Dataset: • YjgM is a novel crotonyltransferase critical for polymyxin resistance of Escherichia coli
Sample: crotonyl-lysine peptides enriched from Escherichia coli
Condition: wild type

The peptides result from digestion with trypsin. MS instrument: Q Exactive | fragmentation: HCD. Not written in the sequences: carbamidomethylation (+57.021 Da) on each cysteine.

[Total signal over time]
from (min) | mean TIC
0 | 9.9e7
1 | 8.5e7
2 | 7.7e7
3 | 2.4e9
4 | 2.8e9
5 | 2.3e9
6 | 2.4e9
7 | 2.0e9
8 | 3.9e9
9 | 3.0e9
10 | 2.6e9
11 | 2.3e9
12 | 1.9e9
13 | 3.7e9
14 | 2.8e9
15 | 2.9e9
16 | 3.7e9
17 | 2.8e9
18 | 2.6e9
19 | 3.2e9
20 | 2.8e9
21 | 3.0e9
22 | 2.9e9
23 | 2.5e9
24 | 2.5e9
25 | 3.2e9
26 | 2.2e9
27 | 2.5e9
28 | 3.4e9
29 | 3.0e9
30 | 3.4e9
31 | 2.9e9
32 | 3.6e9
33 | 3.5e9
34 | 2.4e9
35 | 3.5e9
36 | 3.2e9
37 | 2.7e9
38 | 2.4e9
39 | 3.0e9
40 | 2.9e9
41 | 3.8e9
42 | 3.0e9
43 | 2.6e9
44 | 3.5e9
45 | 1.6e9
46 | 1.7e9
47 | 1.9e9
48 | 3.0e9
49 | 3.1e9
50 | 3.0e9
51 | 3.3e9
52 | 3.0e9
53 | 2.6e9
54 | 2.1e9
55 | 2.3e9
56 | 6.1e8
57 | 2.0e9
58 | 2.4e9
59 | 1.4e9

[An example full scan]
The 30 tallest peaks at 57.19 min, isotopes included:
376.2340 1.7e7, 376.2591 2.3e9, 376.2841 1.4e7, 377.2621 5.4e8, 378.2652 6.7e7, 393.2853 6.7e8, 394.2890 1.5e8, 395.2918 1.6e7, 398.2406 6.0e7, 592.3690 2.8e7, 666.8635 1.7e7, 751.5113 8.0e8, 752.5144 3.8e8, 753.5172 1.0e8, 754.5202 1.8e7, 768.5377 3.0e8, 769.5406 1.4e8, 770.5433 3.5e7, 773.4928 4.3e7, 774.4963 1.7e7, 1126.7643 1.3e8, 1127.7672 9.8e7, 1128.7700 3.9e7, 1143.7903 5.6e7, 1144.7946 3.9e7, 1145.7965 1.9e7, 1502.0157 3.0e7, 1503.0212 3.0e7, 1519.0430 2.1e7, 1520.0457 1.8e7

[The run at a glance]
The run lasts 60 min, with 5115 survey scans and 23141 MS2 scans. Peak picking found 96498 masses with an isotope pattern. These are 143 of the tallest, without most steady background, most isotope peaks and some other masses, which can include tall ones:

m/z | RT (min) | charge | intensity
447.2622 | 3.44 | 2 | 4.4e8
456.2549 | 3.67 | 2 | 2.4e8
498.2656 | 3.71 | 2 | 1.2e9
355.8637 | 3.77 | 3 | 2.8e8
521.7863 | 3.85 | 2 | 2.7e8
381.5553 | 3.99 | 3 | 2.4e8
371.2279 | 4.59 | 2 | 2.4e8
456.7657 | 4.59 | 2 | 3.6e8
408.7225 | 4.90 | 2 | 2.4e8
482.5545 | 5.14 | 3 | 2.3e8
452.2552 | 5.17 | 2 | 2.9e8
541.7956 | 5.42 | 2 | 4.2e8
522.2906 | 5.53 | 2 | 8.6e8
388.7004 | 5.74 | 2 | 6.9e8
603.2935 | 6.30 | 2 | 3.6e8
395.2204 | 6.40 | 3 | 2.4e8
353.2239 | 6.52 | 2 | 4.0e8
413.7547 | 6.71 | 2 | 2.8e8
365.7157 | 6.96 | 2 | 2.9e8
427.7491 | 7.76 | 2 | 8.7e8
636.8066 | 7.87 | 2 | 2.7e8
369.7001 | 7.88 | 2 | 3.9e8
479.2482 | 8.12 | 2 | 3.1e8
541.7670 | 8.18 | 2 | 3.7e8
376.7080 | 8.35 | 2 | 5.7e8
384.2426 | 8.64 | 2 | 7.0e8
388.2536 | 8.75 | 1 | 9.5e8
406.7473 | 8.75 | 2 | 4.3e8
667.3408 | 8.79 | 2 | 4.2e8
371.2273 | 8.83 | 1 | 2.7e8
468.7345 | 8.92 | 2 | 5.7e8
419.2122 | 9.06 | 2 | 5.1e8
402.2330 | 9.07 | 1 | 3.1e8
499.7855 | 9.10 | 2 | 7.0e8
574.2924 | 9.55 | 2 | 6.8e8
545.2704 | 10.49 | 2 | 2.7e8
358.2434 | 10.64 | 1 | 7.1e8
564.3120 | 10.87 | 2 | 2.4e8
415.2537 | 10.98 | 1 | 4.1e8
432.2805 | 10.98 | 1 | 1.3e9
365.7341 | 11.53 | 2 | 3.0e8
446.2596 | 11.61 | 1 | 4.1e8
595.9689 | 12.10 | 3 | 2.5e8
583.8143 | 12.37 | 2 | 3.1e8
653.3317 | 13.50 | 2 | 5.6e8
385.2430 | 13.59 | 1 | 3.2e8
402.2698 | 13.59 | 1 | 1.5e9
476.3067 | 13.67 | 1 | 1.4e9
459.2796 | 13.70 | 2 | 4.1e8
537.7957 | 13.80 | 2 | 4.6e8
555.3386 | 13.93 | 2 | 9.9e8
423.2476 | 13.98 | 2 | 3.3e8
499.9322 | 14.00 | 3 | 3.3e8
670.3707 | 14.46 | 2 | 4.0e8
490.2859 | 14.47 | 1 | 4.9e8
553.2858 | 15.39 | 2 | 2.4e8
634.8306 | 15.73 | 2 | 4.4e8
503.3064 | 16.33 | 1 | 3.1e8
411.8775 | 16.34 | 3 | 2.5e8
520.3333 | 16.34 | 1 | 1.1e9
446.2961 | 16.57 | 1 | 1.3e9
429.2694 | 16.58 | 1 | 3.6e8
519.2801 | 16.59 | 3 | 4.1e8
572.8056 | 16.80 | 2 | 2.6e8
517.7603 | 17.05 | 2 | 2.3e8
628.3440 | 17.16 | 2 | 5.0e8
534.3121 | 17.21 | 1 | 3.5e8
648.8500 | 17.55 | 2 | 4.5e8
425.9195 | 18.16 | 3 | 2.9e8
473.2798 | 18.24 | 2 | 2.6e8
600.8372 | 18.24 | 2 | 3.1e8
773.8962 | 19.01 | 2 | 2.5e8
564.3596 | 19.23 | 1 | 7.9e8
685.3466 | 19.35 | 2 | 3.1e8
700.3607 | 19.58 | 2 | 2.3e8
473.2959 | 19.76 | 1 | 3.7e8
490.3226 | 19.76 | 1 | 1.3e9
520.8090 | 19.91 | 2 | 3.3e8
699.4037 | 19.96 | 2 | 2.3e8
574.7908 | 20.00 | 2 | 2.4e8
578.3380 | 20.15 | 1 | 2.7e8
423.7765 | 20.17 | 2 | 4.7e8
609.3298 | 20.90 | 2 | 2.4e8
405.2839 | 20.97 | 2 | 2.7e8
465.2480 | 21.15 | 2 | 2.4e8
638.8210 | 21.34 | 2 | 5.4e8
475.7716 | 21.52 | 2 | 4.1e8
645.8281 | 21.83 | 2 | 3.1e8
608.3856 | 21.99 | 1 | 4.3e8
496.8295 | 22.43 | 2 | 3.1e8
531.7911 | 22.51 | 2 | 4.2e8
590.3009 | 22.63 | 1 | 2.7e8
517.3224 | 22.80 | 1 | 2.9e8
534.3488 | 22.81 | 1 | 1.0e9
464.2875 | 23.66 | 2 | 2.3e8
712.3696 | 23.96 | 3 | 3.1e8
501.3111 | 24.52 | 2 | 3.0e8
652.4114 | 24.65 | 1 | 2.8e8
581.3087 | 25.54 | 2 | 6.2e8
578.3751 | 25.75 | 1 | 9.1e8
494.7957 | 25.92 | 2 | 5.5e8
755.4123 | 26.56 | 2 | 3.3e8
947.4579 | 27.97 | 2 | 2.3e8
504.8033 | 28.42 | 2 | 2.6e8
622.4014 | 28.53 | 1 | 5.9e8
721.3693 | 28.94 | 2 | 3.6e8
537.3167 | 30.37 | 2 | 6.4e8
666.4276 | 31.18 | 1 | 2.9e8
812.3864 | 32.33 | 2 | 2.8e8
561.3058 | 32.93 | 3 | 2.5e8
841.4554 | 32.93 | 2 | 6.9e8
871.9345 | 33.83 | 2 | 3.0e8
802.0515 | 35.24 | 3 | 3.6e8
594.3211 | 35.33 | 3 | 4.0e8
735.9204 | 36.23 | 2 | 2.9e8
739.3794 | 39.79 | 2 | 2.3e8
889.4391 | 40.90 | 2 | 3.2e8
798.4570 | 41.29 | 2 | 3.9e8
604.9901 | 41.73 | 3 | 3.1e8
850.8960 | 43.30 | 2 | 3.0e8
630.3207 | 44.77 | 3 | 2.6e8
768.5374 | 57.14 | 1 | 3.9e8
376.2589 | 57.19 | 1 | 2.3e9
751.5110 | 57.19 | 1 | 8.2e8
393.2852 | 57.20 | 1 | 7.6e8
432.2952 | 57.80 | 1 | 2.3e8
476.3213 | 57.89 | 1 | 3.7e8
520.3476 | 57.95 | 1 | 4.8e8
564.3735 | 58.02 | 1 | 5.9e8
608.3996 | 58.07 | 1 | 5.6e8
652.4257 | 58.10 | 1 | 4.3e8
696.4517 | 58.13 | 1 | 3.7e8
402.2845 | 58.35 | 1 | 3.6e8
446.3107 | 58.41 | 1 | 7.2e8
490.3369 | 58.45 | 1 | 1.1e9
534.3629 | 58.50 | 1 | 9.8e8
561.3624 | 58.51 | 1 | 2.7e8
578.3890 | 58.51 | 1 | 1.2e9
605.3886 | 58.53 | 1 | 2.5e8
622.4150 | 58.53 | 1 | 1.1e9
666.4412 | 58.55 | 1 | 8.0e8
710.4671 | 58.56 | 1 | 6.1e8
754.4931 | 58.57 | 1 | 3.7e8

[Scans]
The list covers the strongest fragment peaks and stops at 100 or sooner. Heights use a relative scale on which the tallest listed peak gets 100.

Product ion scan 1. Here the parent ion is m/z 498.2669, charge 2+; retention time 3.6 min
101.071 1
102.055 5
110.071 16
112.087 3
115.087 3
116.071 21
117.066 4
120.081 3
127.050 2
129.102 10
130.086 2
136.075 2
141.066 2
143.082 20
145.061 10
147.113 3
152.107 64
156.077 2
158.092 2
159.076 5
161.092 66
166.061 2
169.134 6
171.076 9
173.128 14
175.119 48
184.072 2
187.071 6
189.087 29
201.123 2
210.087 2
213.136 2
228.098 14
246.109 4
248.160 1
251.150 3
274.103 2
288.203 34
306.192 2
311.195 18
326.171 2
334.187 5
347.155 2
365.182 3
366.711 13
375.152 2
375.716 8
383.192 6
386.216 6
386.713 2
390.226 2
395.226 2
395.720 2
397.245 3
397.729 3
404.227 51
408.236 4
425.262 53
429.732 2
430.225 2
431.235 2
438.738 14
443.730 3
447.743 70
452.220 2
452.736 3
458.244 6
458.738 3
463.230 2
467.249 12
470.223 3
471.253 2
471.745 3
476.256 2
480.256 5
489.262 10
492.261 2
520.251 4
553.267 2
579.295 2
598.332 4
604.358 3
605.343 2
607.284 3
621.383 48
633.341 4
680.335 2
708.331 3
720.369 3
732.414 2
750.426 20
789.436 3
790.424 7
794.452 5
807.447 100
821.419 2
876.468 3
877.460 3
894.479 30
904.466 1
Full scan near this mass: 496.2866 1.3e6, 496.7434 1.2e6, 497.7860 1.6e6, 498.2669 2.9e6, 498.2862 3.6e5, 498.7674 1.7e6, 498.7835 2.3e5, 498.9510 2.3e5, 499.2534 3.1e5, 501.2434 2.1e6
Likeliest peptide: TSGEK[Crotonyl]HLR
Estimated confidence: 0.99
Not ruled out: none
From: Large ribosomal subunit protein bL32 (rpmF, P0A7N5)
Peak labels:
  102.06 immonium E
  110.07 immonium H
  112.09 immonium R-NH3
  117.07 internal-SG-CO
  127.05 internal-SG-H2O
  145.06 internal-SG
  158.09 y1-NH3
  159.08 internal-GE-CO
  161.09 a2
  171.08 b2-H2O
  175.12 y1
  187.07 internal-GE
  189.09 b2
  228.10 b3-H2O
  246.11 b3
  251.15 internal-HL
  274.10 internal-SGE
  288.20 y2
  306.19 internal-K[Crotonyl]H-CO
  311.20 y4^2
  326.17 internal-EK[Crotonyl]
  334.19 internal-K[Crotonyl]H
  347.16 a4
  365.18 internal-GEK[Crotonyl]-H2O
  366.71 y5-H2O^2
  375.15 b4
  375.72 y5^2
  383.19 internal-GEK[Crotonyl]
  395.23 y6-H2O^2
  404.23 y6^2
  408.24 y3-NH3
  425.26 y3
  438.74 y7-H2O^2
  447.74 y7^2
  463.23 internal-EK[Crotonyl]H
  470.22 internal-SGEK[Crotonyl]
  489.26 parent-H2O^2
  520.25 internal-GEK[Crotonyl]H
  553.27 b5-H2O
  604.36 y4-NH3
  621.38 y4
  680.34 a6
  708.33 b6
  732.41 y5-H2O
  750.43 y5
  789.44 y6-H2O
  790.42 y6-NH3
  807.45 y6
  821.42 b7
  876.47 y7-H2O
  877.46 y7-NH3
  894.48 y7

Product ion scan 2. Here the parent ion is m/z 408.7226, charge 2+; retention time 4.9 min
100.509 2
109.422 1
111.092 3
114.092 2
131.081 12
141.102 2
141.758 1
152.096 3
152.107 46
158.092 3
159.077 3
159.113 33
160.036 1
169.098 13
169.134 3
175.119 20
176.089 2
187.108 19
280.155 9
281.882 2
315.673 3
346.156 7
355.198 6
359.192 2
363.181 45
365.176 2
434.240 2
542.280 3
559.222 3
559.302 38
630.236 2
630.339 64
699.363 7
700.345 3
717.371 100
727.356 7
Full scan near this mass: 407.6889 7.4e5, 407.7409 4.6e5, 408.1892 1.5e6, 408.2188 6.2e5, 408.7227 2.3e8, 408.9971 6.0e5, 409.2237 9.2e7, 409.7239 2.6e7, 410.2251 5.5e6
Likeliest peptide: VSAK[Crotonyl]GMR
Estimated confidence: 0.99
Not ruled out: none
From: Large ribosomal subunit protein bL28 (rpmB, P0A7M4)
Peak labels:
  131.08 internal-SA-CO
  158.09 y1-NH3
  159.08 internal-SA
  159.11 a2
  169.10 b2-H2O
  175.12 y1
  187.11 b2
  280.16 y4^2
  315.67 y5^2
  346.16 y3-NH3
  355.20 internal-SAK[Crotonyl]
  359.19 y6^2
  363.18 y3
  542.28 y4-NH3
  559.30 y4
  630.34 y5
  699.36 y6-H2O
  700.35 y6-NH3
  717.37 y6

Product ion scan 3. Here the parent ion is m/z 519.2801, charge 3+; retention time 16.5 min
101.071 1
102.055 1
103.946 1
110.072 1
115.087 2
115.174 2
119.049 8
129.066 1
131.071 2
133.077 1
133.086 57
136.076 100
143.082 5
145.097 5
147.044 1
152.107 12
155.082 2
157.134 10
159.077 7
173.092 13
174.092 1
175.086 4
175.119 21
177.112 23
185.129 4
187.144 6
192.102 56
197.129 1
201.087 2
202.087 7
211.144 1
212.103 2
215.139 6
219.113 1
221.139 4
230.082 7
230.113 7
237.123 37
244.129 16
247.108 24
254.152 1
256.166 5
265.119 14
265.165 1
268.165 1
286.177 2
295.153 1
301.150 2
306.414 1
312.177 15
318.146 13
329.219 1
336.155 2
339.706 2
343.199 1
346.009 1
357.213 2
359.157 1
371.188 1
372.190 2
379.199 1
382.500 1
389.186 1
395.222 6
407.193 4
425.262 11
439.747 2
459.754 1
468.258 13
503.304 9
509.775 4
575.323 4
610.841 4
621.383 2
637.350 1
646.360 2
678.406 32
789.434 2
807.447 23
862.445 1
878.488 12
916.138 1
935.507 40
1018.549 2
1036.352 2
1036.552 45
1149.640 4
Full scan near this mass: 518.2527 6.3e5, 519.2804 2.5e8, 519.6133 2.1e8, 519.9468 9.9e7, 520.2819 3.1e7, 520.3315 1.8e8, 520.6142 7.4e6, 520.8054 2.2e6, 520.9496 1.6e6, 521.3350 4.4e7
Likeliest peptide: YTAAITGAEGK[Crotonyl]IHR
Estimated confidence: 0.99
Not ruled out: none
From: Small ribosomal subunit protein bS6 (rpsF, P0A4D1)
Peak labels:
  101.07 internal-GA-CO
  102.06 immonium E
  110.07 immonium H
  115.09 internal-AA-CO
  129.07 internal-GA
  136.08 immonium Y
  143.08 internal-AA
  145.10 internal-TA-CO
  155.08 internal-TA-H2O
  157.13 internal-AI-CO
  159.08 internal-TG
  173.09 internal-TA
  175.12 y1
  185.13 internal-AI
  187.14 internal-IT-CO
  197.13 internal-IT-H2O
  201.09 internal-AE
  212.10 internal-TGA-H2O
  215.14 internal-IT
  230.11 internal-TGA
  237.12 a2
  244.13 internal-TAA
  247.11 b2-H2O
  254.15 internal-GK[Crotonyl]
  256.17 internal-AAI
  265.12 b2
  268.17 internal-AIT-H2O
  286.18 internal-AIT
  295.15 y2-NH3
  312.18 y2
  318.15 b3-H2O
  336.16 b3
  339.71 y5^2
  343.20 internal-AITG
  357.21 internal-TAAI
  359.16 internal-TGAE
  379.20 a4
  389.19 b4-H2O
  395.22 y6-H2O^2
  407.19 b4
  425.26 y3
  439.75 y7^2
  468.26 y8^2
  509.78 y9-H2O^2
  575.32 y10^2
  610.84 y11^2
  621.38 y4
  637.35 y12-H2O^2
  646.36 y12^2
  678.41 y5
  789.43 y6-H2O
  807.45 y6
  878.49 y7
  935.51 y8
  1018.55 y9-H2O
  1036.55 y9
  1149.64 y10

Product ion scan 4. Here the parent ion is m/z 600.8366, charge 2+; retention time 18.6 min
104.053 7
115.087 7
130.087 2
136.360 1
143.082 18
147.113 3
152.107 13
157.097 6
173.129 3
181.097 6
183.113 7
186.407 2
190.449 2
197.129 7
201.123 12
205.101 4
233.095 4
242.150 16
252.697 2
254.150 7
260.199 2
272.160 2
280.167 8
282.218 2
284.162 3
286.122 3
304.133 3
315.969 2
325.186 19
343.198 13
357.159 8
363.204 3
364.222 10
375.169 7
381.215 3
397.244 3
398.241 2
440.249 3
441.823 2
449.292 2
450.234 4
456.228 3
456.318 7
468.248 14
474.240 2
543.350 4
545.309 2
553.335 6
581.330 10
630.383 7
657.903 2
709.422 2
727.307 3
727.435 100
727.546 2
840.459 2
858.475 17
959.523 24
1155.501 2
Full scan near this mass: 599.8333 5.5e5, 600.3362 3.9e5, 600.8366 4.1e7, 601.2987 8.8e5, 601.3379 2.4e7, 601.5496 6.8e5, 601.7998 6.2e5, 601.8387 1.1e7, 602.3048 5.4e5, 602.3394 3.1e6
Likeliest peptide: AAVTMPSSK[Crotonyl]LK
Estimated confidence: 0.99
Not ruled out: none
From: Small ribosomal subunit protein uS8 (rpsH, P0A7W9)
Peak labels:
  104.05 immonium M
  115.09 a2
  130.09 y1-NH3
  143.08 b2
  147.11 y1
  173.13 internal-VT-CO
  183.11 internal-VT-H2O
  201.12 internal-VT
  205.10 internal-TM-CO
  233.10 internal-TM
  242.15 b3
  254.15 internal-AVT-H2O
  260.20 y2
  272.16 internal-AVT
  284.16 internal-SK[Crotonyl]
  325.19 b4-H2O
  343.20 b4
  364.22 y6^2
  397.24 internal-SK[Crotonyl]L
  456.23 b5-H2O
  456.32 y3
  468.25 internal-PSSK[Crotonyl]
  474.24 b5
  543.35 y4
  581.33 internal-PSSK[Crotonyl]L
  630.38 y5
  709.42 y6-H2O
  727.44 y6
  840.46 y7-H2O
  858.48 y7
  959.52 y8

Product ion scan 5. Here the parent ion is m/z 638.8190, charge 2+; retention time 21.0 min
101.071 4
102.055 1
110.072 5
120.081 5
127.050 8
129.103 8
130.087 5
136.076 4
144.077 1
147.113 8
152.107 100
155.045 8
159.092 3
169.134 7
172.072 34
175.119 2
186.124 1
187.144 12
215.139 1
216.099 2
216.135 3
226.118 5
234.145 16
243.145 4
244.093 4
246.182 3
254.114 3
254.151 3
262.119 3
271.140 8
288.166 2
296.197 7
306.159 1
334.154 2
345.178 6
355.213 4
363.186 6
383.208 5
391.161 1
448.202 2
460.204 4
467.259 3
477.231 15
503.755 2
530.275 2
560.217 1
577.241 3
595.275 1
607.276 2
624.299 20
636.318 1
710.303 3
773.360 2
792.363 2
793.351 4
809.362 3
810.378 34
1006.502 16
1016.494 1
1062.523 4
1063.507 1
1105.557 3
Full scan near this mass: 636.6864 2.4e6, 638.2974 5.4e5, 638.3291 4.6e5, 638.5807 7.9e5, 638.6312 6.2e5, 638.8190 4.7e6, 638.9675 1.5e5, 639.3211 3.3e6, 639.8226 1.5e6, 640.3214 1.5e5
Likeliest peptide: GNVK[Crotonyl]WFNESK
Estimated confidence: 0.99
Not ruled out: none
From: Cold shock-like protein CspE (cspE, P0A974)
Peak labels:
  102.06 immonium E
  120.08 immonium F
  129.10 y1-H2O
  130.09 y1-NH3
  144.08 a2
  147.11 y1
  155.05 b2-NH3
  159.09 immonium W
  172.07 b2
  216.10 internal-NE-CO
  216.14 y2-H2O
  234.15 y2
  243.15 a3
  244.09 internal-NE
  254.11 b3-NH3
  262.12 internal-FN
  271.14 b3
  296.20 internal-VK[Crotonyl]
  306.16 internal-WF-CO
  334.15 internal-WF
  345.18 y3-H2O
  355.21 internal-K[Crotonyl]W-CO
  363.19 y3
  383.21 internal-K[Crotonyl]W
  391.16 internal-FNE
  460.20 y4-NH3
  467.26 b4
  477.23 y4
  503.76 y7^2
  530.28 internal-K[Crotonyl]WF
  577.24 internal-WFNE
  607.28 y5-NH3
  624.30 y5
  636.32 b5-NH3
  792.36 y6-H2O
  793.35 y6-NH3
  810.38 y6
  1006.50 y7

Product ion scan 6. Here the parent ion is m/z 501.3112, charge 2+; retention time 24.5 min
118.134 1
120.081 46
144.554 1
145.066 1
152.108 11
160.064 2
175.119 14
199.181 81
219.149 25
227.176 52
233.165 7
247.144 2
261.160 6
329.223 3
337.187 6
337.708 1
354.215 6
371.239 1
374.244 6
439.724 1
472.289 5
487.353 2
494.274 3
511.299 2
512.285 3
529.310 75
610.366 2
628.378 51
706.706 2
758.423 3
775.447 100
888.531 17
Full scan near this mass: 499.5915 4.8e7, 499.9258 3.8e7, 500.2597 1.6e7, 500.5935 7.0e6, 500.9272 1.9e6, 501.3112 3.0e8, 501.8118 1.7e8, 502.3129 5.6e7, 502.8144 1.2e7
Likeliest peptide: ILFVGTK[Crotonyl]R
Estimated confidence: 0.99
Not ruled out: none
From: Small ribosomal subunit protein uS2 (rpsB, P0A7V2)
Peak labels:
  120.08 immonium F
  175.12 y1
  199.18 a2
  219.15 internal-FV-CO
  227.18 b2
  233.17 internal-LF-CO
  247.14 internal-FV
  261.16 internal-LF
  354.22 y2-NH3
  371.24 y2
  374.24 b3
  472.29 y3
  511.30 y4-H2O
  512.29 y4-NH3
  529.31 y4
  610.37 y5-H2O
  628.38 y5
  758.42 y6-NH3
  775.45 y6
  888.53 y7

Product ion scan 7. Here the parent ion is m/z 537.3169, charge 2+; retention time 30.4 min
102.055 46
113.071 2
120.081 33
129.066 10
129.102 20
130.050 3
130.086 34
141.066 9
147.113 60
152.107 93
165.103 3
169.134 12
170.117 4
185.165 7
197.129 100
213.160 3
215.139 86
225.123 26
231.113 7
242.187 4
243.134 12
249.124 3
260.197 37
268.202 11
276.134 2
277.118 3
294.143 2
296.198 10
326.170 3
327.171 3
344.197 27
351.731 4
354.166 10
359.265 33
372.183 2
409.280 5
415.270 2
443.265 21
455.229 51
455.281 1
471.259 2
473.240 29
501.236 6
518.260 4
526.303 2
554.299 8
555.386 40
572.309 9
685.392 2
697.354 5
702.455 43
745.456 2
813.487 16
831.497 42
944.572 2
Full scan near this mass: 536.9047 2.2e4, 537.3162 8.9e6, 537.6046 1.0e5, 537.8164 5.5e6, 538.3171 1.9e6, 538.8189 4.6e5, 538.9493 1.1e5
Likeliest peptide: ELEFK[Crotonyl]VIK
Estimated confidence: 0.99
Not ruled out: none
From: Small ribosomal subunit protein bS1 (rpsA, P0AG69)
Peak labels:
  102.06 a1
  120.08 immonium F
  129.10 y1-H2O
  130.09 y1-NH3
  147.11 y1
  185.17 internal-VI-CO
  213.16 internal-VI
  215.14 a2
  225.12 b2-H2O
  242.19 y2-H2O
  243.13 b2
  249.12 internal-EF-CO
  260.20 y2
  268.20 internal-K[Crotonyl]V-CO
  277.12 internal-EF
  296.20 internal-K[Crotonyl]V
  344.20 internal-FK[Crotonyl]
  351.73 y5^2
  354.17 b3-H2O
  359.27 y3
  409.28 internal-K[Crotonyl]VI
  443.27 internal-FK[Crotonyl]V
  455.23 internal-EFK[Crotonyl]-H2O
  473.24 internal-EFK[Crotonyl]
  501.24 b4-H2O
  555.39 y4
  572.31 internal-EFK[Crotonyl]V
  697.35 b5-H2O
  702.46 y5
  813.49 y6-H2O
  831.50 y6

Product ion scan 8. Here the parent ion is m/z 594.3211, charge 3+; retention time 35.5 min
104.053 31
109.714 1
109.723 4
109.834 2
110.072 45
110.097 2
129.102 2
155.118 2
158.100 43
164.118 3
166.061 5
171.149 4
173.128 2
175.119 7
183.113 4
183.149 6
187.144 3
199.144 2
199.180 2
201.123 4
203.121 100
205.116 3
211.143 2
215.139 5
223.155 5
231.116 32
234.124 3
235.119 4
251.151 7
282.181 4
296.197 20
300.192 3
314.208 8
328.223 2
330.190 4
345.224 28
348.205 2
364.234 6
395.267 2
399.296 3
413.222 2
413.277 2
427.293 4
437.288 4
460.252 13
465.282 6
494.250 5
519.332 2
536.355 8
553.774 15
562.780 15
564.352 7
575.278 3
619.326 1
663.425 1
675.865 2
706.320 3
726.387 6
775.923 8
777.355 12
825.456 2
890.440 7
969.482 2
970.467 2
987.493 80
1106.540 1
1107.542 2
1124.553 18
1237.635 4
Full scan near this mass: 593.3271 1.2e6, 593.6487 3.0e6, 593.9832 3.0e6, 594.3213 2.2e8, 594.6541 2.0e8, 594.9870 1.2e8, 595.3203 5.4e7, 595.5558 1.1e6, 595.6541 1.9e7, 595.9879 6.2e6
Likeliest peptide: MVVTLIHPIAMDDGLR
Estimated confidence: 0.99
Not ruled out: none
From: Elongation factor Tu (tufA, P0A6N3)
Peak labels:
  104.05 immonium M
  110.07 immonium H
  171.15 internal-VV-CO
  173.13 internal-VT-CO
  175.12 y1
  183.11 internal-VT-H2O
  183.15 internal-PI-CO
  187.14 internal-TL-CO
  199.14 internal-VV
  201.12 internal-VT
  203.12 a2
  211.14 internal-PI
  215.14 internal-TL
  223.16 internal-IH-CO
  231.12 b2
  235.12 internal-HP
  251.15 internal-IH
  282.18 internal-PIA
  296.20 internal-VTL-H2O
  300.19 internal-VVT
  314.21 internal-VTL
  328.22 internal-TLI
  345.22 y3
  348.21 internal-IHP
  364.23 internal-LIH
  413.22 b4-H2O
  413.28 internal-VVTL
  427.29 internal-VTLI
  460.25 y4
  465.28 internal-TLIH
  494.25 y9^2
  553.77 y10-H2O^2
  562.78 y10^2
  575.28 y5
  619.33 y11^2
  675.87 y12^2
  706.32 y6
  726.39 y13^2
  775.92 y14^2
  777.36 y7
  825.46 y15^2
  890.44 y8
  969.48 y9-H2O
  970.47 y9-NH3
  987.49 y9
  1106.54 y10-H2O
  1124.55 y10
  1237.64 y11

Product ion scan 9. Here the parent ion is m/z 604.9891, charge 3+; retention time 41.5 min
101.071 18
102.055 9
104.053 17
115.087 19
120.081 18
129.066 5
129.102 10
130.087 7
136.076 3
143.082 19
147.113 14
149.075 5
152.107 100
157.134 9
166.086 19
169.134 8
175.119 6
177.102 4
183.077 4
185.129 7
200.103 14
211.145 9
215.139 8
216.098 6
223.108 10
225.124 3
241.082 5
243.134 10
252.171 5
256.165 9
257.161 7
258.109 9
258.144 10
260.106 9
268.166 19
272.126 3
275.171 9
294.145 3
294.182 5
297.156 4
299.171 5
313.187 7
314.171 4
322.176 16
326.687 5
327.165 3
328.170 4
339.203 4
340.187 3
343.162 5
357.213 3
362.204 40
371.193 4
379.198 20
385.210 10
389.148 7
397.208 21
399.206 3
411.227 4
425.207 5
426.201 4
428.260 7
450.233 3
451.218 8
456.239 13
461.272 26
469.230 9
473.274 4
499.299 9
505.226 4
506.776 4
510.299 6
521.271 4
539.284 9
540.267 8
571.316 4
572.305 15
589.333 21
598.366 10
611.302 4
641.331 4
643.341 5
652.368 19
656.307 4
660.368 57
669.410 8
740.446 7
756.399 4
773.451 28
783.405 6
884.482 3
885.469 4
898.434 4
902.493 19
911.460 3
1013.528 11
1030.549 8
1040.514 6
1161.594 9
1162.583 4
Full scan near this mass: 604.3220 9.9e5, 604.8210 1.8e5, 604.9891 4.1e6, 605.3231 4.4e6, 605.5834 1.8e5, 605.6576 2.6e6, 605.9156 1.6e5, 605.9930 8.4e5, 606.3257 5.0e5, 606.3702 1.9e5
Likeliest peptide: AAIEAK[Crotonyl]MQELAQVSQK
Estimated confidence: 0.99
Not ruled out: none
From: Chaperone protein DnaK (dnaK, P0A6Z0)
Peak labels:
  101.07 immonium Q
  102.06 immonium E
  104.05 immonium M
  115.09 a2
  129.10 y1-H2O
  130.09 y1-NH3
  143.08 b2
  147.11 y1
  157.13 internal-AI-CO
  185.13 internal-AI
  200.10 internal-AQ
  215.14 internal-IE-CO
  216.10 internal-SQ
  225.12 internal-IE-H2O
  243.13 internal-IE
  256.17 b3
  257.16 y2-H2O
  258.11 internal-QE
  258.14 y2-NH3
  260.11 internal-MQ
  268.17 internal-AK[Crotonyl]
  275.17 y2
  299.17 internal-AQV
  313.19 internal-LAQ
  314.17 internal-AIE
  322.18 y6-NH3^2
  326.69 b6^2
  328.17 internal-K[Crotonyl]M
  357.21 a4
  362.20 y3
  371.19 internal-QEL
  379.20 internal-EAK[Crotonyl]-H2O
  385.21 b4
  389.15 internal-MQE
  397.21 internal-EAK[Crotonyl]
  399.21 internal-AK[Crotonyl]M
  461.27 y4
  506.78 y9-H2O^2
  571.32 y5-H2O
  572.31 y5-NH3
  589.33 y5
  643.34 y6-NH3
  652.37 b6
  660.37 y6
  773.45 y7
  783.41 b7
  884.48 y8-H2O
  885.47 y8-NH3
  902.49 y8
  911.46 b8
  1013.53 y9-NH3
  1030.55 y9
  1040.51 b9
  1161.59 y10

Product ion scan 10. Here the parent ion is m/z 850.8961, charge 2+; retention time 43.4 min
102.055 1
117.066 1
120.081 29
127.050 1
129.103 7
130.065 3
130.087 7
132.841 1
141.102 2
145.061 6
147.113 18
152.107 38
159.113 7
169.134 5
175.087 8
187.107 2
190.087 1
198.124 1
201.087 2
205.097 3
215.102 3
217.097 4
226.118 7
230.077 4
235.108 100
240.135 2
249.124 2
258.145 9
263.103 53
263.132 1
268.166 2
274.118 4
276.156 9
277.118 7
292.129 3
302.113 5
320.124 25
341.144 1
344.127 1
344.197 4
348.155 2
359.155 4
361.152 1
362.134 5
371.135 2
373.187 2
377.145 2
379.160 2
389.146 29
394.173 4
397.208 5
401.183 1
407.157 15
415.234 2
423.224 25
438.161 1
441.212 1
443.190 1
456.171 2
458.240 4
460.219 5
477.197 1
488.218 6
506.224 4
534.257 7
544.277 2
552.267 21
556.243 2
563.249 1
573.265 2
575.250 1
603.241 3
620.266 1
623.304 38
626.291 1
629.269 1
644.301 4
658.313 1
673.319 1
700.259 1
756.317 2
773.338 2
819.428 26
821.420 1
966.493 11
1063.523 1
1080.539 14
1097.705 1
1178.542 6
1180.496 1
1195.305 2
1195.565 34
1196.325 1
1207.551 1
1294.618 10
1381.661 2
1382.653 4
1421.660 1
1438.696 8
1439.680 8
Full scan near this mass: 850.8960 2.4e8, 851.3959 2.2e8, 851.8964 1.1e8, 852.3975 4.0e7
Likeliest peptide: DFGSVDNFK[Crotonyl]AEFEK
Estimated confidence: 0.99
Not ruled out: none
From: Superoxide dismutase [Mn] (sodA, P66828)
Peak labels:
  102.06 immonium E
  117.07 internal-GS-CO
  120.08 immonium F
  127.05 internal-GS-H2O
  129.10 y1-H2O
  130.09 y1-NH3
  145.06 internal-GS
  147.11 y1
  159.11 internal-SV-CO
  187.11 internal-SV
  201.09 internal-AE
  205.10 internal-FG
  215.10 internal-VD
  230.08 internal-DN
  235.11 a2
  249.12 internal-EF-CO
  258.15 y2-H2O
  263.10 b2
  268.17 internal-K[Crotonyl]A
  276.16 y2
  277.12 internal-EF
  292.13 a3
  302.11 b3-H2O
  320.12 b3
  344.20 internal-FK[Crotonyl]
  348.16 internal-AEF
  359.16 internal-GSVD
  377.15 internal-DNF
  379.16 a4
  389.15 b4-H2O
  397.21 internal-K[Crotonyl]AE
  407.16 b4
  415.23 internal-FK[Crotonyl]A
  423.22 y3
  458.24 internal-NFK[Crotonyl]
  477.20 internal-AEFE
  488.22 b5-H2O
  506.22 b5
  534.26 y4-H2O
  544.28 internal-FK[Crotonyl]AE
  552.27 y4
  573.27 internal-DNFK[Crotonyl]
  603.24 b6-H2O
  623.30 y5
  819.43 y6
  966.49 y7
  1080.54 y8
  1178.54 y9-NH3
  1195.57 y9
  1381.66 y11
  1421.66 y12-NH3
  1438.70 y12

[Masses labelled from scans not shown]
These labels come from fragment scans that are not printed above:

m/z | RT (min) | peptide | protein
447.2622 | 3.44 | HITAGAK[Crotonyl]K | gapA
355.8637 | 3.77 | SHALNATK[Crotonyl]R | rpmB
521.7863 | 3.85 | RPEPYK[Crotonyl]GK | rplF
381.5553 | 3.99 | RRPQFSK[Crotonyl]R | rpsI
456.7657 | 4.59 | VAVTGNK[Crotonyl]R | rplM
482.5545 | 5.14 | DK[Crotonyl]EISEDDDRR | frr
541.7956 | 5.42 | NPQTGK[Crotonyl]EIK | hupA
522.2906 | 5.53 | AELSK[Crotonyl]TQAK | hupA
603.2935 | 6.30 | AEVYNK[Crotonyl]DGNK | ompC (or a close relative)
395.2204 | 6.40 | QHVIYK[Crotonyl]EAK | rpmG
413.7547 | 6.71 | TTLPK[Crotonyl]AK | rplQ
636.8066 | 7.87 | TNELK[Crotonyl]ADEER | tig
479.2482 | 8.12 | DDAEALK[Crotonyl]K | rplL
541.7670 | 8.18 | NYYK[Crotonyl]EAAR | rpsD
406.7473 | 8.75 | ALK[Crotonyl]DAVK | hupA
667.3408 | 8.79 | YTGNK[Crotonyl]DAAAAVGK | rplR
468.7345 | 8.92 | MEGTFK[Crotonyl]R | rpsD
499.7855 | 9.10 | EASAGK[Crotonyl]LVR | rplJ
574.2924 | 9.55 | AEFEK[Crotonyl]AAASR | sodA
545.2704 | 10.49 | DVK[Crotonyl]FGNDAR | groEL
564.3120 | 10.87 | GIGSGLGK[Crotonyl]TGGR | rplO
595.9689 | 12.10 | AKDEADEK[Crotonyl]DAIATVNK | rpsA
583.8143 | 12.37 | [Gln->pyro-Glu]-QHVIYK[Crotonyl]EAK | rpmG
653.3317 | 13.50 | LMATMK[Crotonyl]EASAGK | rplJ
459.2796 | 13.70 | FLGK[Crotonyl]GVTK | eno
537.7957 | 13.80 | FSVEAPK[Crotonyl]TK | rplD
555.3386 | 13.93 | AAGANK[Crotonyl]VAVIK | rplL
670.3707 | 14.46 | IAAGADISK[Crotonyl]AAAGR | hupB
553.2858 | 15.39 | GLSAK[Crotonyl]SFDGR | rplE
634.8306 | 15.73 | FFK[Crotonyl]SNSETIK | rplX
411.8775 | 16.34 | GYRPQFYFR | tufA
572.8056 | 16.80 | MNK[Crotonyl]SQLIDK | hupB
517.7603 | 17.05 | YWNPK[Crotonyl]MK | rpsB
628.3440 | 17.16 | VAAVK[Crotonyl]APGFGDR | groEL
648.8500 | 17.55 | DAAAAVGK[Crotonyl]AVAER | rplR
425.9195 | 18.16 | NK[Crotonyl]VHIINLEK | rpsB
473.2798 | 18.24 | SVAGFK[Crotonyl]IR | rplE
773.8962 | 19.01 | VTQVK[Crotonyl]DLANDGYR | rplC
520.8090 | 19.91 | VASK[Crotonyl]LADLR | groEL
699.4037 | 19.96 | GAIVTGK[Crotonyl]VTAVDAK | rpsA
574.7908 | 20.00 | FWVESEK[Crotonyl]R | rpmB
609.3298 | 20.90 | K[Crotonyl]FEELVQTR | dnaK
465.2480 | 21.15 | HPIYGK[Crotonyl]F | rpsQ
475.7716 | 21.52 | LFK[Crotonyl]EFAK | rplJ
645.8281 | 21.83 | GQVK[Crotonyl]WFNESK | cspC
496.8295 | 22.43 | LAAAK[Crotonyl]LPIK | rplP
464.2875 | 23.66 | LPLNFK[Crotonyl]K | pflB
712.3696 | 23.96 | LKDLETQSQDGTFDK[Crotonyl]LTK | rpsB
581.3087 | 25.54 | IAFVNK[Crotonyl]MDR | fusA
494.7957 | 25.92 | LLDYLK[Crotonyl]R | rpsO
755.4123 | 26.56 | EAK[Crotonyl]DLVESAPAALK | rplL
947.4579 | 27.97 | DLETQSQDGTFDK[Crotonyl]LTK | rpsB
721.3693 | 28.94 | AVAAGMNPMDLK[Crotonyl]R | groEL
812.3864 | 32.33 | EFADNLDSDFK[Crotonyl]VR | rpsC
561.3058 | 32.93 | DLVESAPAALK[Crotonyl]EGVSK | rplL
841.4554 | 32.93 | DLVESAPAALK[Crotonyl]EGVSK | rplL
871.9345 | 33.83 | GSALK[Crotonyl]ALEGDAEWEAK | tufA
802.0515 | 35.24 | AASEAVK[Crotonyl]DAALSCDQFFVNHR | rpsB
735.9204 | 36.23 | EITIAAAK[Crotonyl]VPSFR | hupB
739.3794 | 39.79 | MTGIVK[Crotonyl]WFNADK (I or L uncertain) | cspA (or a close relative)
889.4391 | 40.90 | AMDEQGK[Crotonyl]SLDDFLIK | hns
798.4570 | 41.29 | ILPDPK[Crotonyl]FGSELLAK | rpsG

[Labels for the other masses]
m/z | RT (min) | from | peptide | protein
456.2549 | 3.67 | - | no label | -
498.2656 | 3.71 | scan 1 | TSGEK[Crotonyl]HLR | rpmF
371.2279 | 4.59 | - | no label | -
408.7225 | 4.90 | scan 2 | VSAK[Crotonyl]GMR | rpmB
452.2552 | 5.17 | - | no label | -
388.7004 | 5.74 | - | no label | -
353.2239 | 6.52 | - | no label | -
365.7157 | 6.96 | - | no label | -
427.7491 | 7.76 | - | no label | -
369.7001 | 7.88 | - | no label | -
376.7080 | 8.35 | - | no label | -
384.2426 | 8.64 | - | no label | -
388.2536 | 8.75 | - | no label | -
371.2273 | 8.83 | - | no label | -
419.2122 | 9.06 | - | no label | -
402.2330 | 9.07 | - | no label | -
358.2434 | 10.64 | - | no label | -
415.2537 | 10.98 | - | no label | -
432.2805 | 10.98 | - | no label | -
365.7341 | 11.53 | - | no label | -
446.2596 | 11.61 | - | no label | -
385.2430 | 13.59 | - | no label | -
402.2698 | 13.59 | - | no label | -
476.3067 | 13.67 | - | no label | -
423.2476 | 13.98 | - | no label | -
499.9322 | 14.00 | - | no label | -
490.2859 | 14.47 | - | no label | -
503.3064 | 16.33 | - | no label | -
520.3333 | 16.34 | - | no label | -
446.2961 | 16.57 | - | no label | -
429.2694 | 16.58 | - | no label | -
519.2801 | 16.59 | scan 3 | YTAAITGAEGK[Crotonyl]IHR | rpsF
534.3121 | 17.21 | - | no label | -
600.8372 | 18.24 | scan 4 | AAVTMPSSK[Crotonyl]LK | rpsH
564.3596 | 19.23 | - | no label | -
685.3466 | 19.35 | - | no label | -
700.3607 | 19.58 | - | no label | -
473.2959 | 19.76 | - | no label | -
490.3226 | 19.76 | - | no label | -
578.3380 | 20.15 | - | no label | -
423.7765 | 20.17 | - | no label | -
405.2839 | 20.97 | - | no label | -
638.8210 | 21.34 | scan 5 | GNVK[Crotonyl]WFNESK | cspE
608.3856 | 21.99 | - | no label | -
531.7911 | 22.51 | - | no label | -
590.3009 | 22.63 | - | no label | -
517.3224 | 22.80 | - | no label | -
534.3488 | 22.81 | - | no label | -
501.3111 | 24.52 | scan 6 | ILFVGTK[Crotonyl]R | rpsB
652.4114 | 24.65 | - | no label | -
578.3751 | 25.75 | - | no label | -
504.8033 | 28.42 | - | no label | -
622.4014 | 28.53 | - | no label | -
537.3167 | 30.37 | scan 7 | ELEFK[Crotonyl]VIK | rpsA
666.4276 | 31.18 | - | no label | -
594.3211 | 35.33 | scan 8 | MVVTLIHPIAMDDGLR | tufA
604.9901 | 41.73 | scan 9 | AAIEAK[Crotonyl]MQELAQVSQK | dnaK
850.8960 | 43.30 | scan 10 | DFGSVDNFK[Crotonyl]AEFEK | sodA
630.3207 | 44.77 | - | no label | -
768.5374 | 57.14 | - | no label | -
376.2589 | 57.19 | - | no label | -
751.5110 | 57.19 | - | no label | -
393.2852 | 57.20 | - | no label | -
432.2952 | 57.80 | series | probably a PEG-type polymer or detergent, in a series with steps of C2H4O | -
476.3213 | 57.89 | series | probably a PEG-type polymer or detergent, in a series with steps of C2H4O | -
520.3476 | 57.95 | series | probably a PEG-type polymer or detergent, in a series with steps of C2H4O | -
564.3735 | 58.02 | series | probably a PEG-type polymer or detergent, in a series with steps of C2H4O | -
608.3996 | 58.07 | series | probably a PEG-type polymer or detergent, in a series with steps of C2H4O | -
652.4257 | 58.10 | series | probably a PEG-type polymer or detergent, in a series with steps of C2H4O | -
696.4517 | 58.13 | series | probably a PEG-type polymer or detergent, in a series with steps of C2H4O | -
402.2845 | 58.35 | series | probably a PEG-type polymer or detergent, in a series with steps of C2H4O | -
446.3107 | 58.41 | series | probably a PEG-type polymer or detergent, in a series with steps of C2H4O | -
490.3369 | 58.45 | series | probably a PEG-type polymer or detergent, in a series with steps of C2H4O | -
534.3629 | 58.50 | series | probably a PEG-type polymer or detergent, in a series with steps of C2H4O | -
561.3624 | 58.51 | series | probably a PEG-type polymer or detergent, in a series with steps of C2H4O | -
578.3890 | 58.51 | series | probably a PEG-type polymer or detergent, in a series with steps of C2H4O | -
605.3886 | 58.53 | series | probably a PEG-type polymer or detergent, in a series with steps of C2H4O | -
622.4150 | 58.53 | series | probably a PEG-type polymer or detergent, in a series with steps of C2H4O | -
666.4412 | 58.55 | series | probably a PEG-type polymer or detergent, in a series with steps of C2H4O | -
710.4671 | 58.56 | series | probably a PEG-type polymer or detergent, in a series with steps of C2H4O | -
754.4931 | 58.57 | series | probably a PEG-type polymer or detergent, in a series with steps of C2H4O | -

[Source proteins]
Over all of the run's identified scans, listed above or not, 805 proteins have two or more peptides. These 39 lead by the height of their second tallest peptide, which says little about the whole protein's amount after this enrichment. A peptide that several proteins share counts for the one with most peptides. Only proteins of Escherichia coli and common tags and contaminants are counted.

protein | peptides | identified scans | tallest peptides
Large ribosomal subunit protein bL12 (rplL, P0A7K4) | 19 | 58 | 9.9e8 6.9e8 3.3e8
Large ribosomal subunit protein uL10 (rplJ, P0A7J5) | 17 | 76 | 7.0e8 5.6e8 4.1e8
DNA-binding protein HU-alpha (hupA, P0ACF2) | 15 | 41 | 8.6e8 4.3e8 4.2e8
Large ribosomal subunit protein uL18 (rplR, P0C020) | 12 | 28 | 4.5e8 4.2e8 2.2e8
Elongation factor Tu (tufA, P0A6N3) | 48 | 226 | 4.3e8 4.0e8 3.0e8
Small ribosomal subunit protein uS4 (rpsD, P0A7W0) | 18 | 47 | 5.7e8 3.7e8 2.2e8
Chaperonin GroEL (groEL, P0A6F7) | 40 | 141 | 5.0e8 3.6e8 3.3e8
Small ribosomal subunit protein uS2 (rpsB, P0A7V2) | 31 | 128 | 3.6e8 3.1e8 3.0e8
Glyceraldehyde-3-phosphate dehydrogenase A (gapA, P0A9B4) | 41 | 114 | 4.4e8 3.1e8 2.2e8
Superoxide dismutase [Mn] (sodA, P66828) | 18 | 56 | 6.8e8 3.0e8 3.9e7
DNA-binding protein HU-beta (hupB, P0ACF6) | 9 | 46 | 4.0e8 2.9e8 2.6e8
Small ribosomal subunit protein bS1 (rpsA, P0AG69) | 56 | 161 | 6.4e8 2.5e8 2.3e8
Chaperone protein DnaK (dnaK, P0A6Z0) | 62 | 148 | 3.1e8 2.4e8 2.2e8
Large ribosomal subunit protein uL5 (rplE, P62401) | 24 | 57 | 2.6e8 2.4e8 2.0e8
Large ribosomal subunit protein bL28 (rpmB, P0A7M4) | 8 | 14 | 2.8e8 2.4e8 2.4e8
Large ribosomal subunit protein uL4 (rplD, P60725) | 23 | 65 | 4.6e8 2.2e8 1.8e8
Small ribosomal subunit protein uS17 (rpsQ, P0AG65) | 10 | 31 | 2.4e8 2.2e8 1.9e8
Large ribosomal subunit protein uL1 (rplA, P0A7L2) | 24 | 63 | 2.2e8 2.1e8 1.8e8
Small ribosomal subunit protein uS3 (rpsC, P0A7V5) | 21 | 54 | 2.8e8 2.1e8 8.9e7
Elongation factor G (fusA, P0A6N0) | 59 | 156 | 6.2e8 2.0e8 1.7e8
Cold shock-like protein CspC (cspC, P0A9Y8) | 15 | 47 | 3.1e8 2.0e8 4.5e7
Large ribosomal subunit protein uL16 (rplP, P0ADY9) | 13 | 41 | 3.1e8 2.0e8 1.7e8
Large ribosomal subunit protein bL17 (rplQ, P0AG46) | 12 | 29 | 2.8e8 2.0e8 1.4e8
Phosphoglycerate kinase (pgk, P0A799) | 43 | 88 | 2.0e8 1.9e8 1.9e8
Trigger factor (tig, P0A851) | 33 | 86 | 2.7e8 1.9e8 1.8e8
Outer membrane porin C (ompC, P06996) | 23 | 53 | 3.6e8 1.9e8 8.2e7
Large ribosomal subunit protein uL3 (rplC, P60440) | 16 | 47 | 2.5e8 1.9e8 1.6e8
Enolase (eno, P0A6Q1) | 36 | 103 | 4.1e8 1.8e8 1.6e8
Cold shock protein CspA (cspA, P0A9Y1) | 27 | 68 | 2.3e8 1.8e8 9.1e7
Small ribosomal subunit protein uS7 (rpsG, P02359) | 24 | 59 | 3.9e8 1.7e8 1.4e8
Cold shock-like protein CspE (cspE, P0A974) | 19 | 59 | 5.4e8 1.7e8 1.1e8
FKBP-type peptidyl-prolyl cis-trans isomerase FkpA (fkpA, P65765) | 20 | 49 | 2.1e8 1.7e8 1.3e8
Elongation factor Ts (tsf, P0A6P3) | 28 | 83 | 2.2e8 1.6e8 1.5e8
Dihydrolipoyllysine-residue acetyltransferase component of pyruvate dehydrogenase complex (aceF, P06959) | 38 | 78 | 1.6e8 1.6e8 1.1e8
Large ribosomal subunit protein uL22 (rplV, P61177) | 15 | 50 | 1.9e8 1.6e8 1.4e8
Small ribosomal subunit protein bS6 (rpsF, P0A4D1) | 14 | 49 | 4.1e8 1.6e8 4.8e7
Large ribosomal subunit protein uL6 (rplF, P0AG57) | 19 | 39 | 2.7e8 1.6e8 8.6e7
Pyruvate kinase II (pykA, P21599) | 17 | 30 | 6.4e8 1.6e8 4.1e7
Ribosome-recycling factor (frr, P0A807) | 14 | 24 | 2.3e8 1.6e8 7.0e7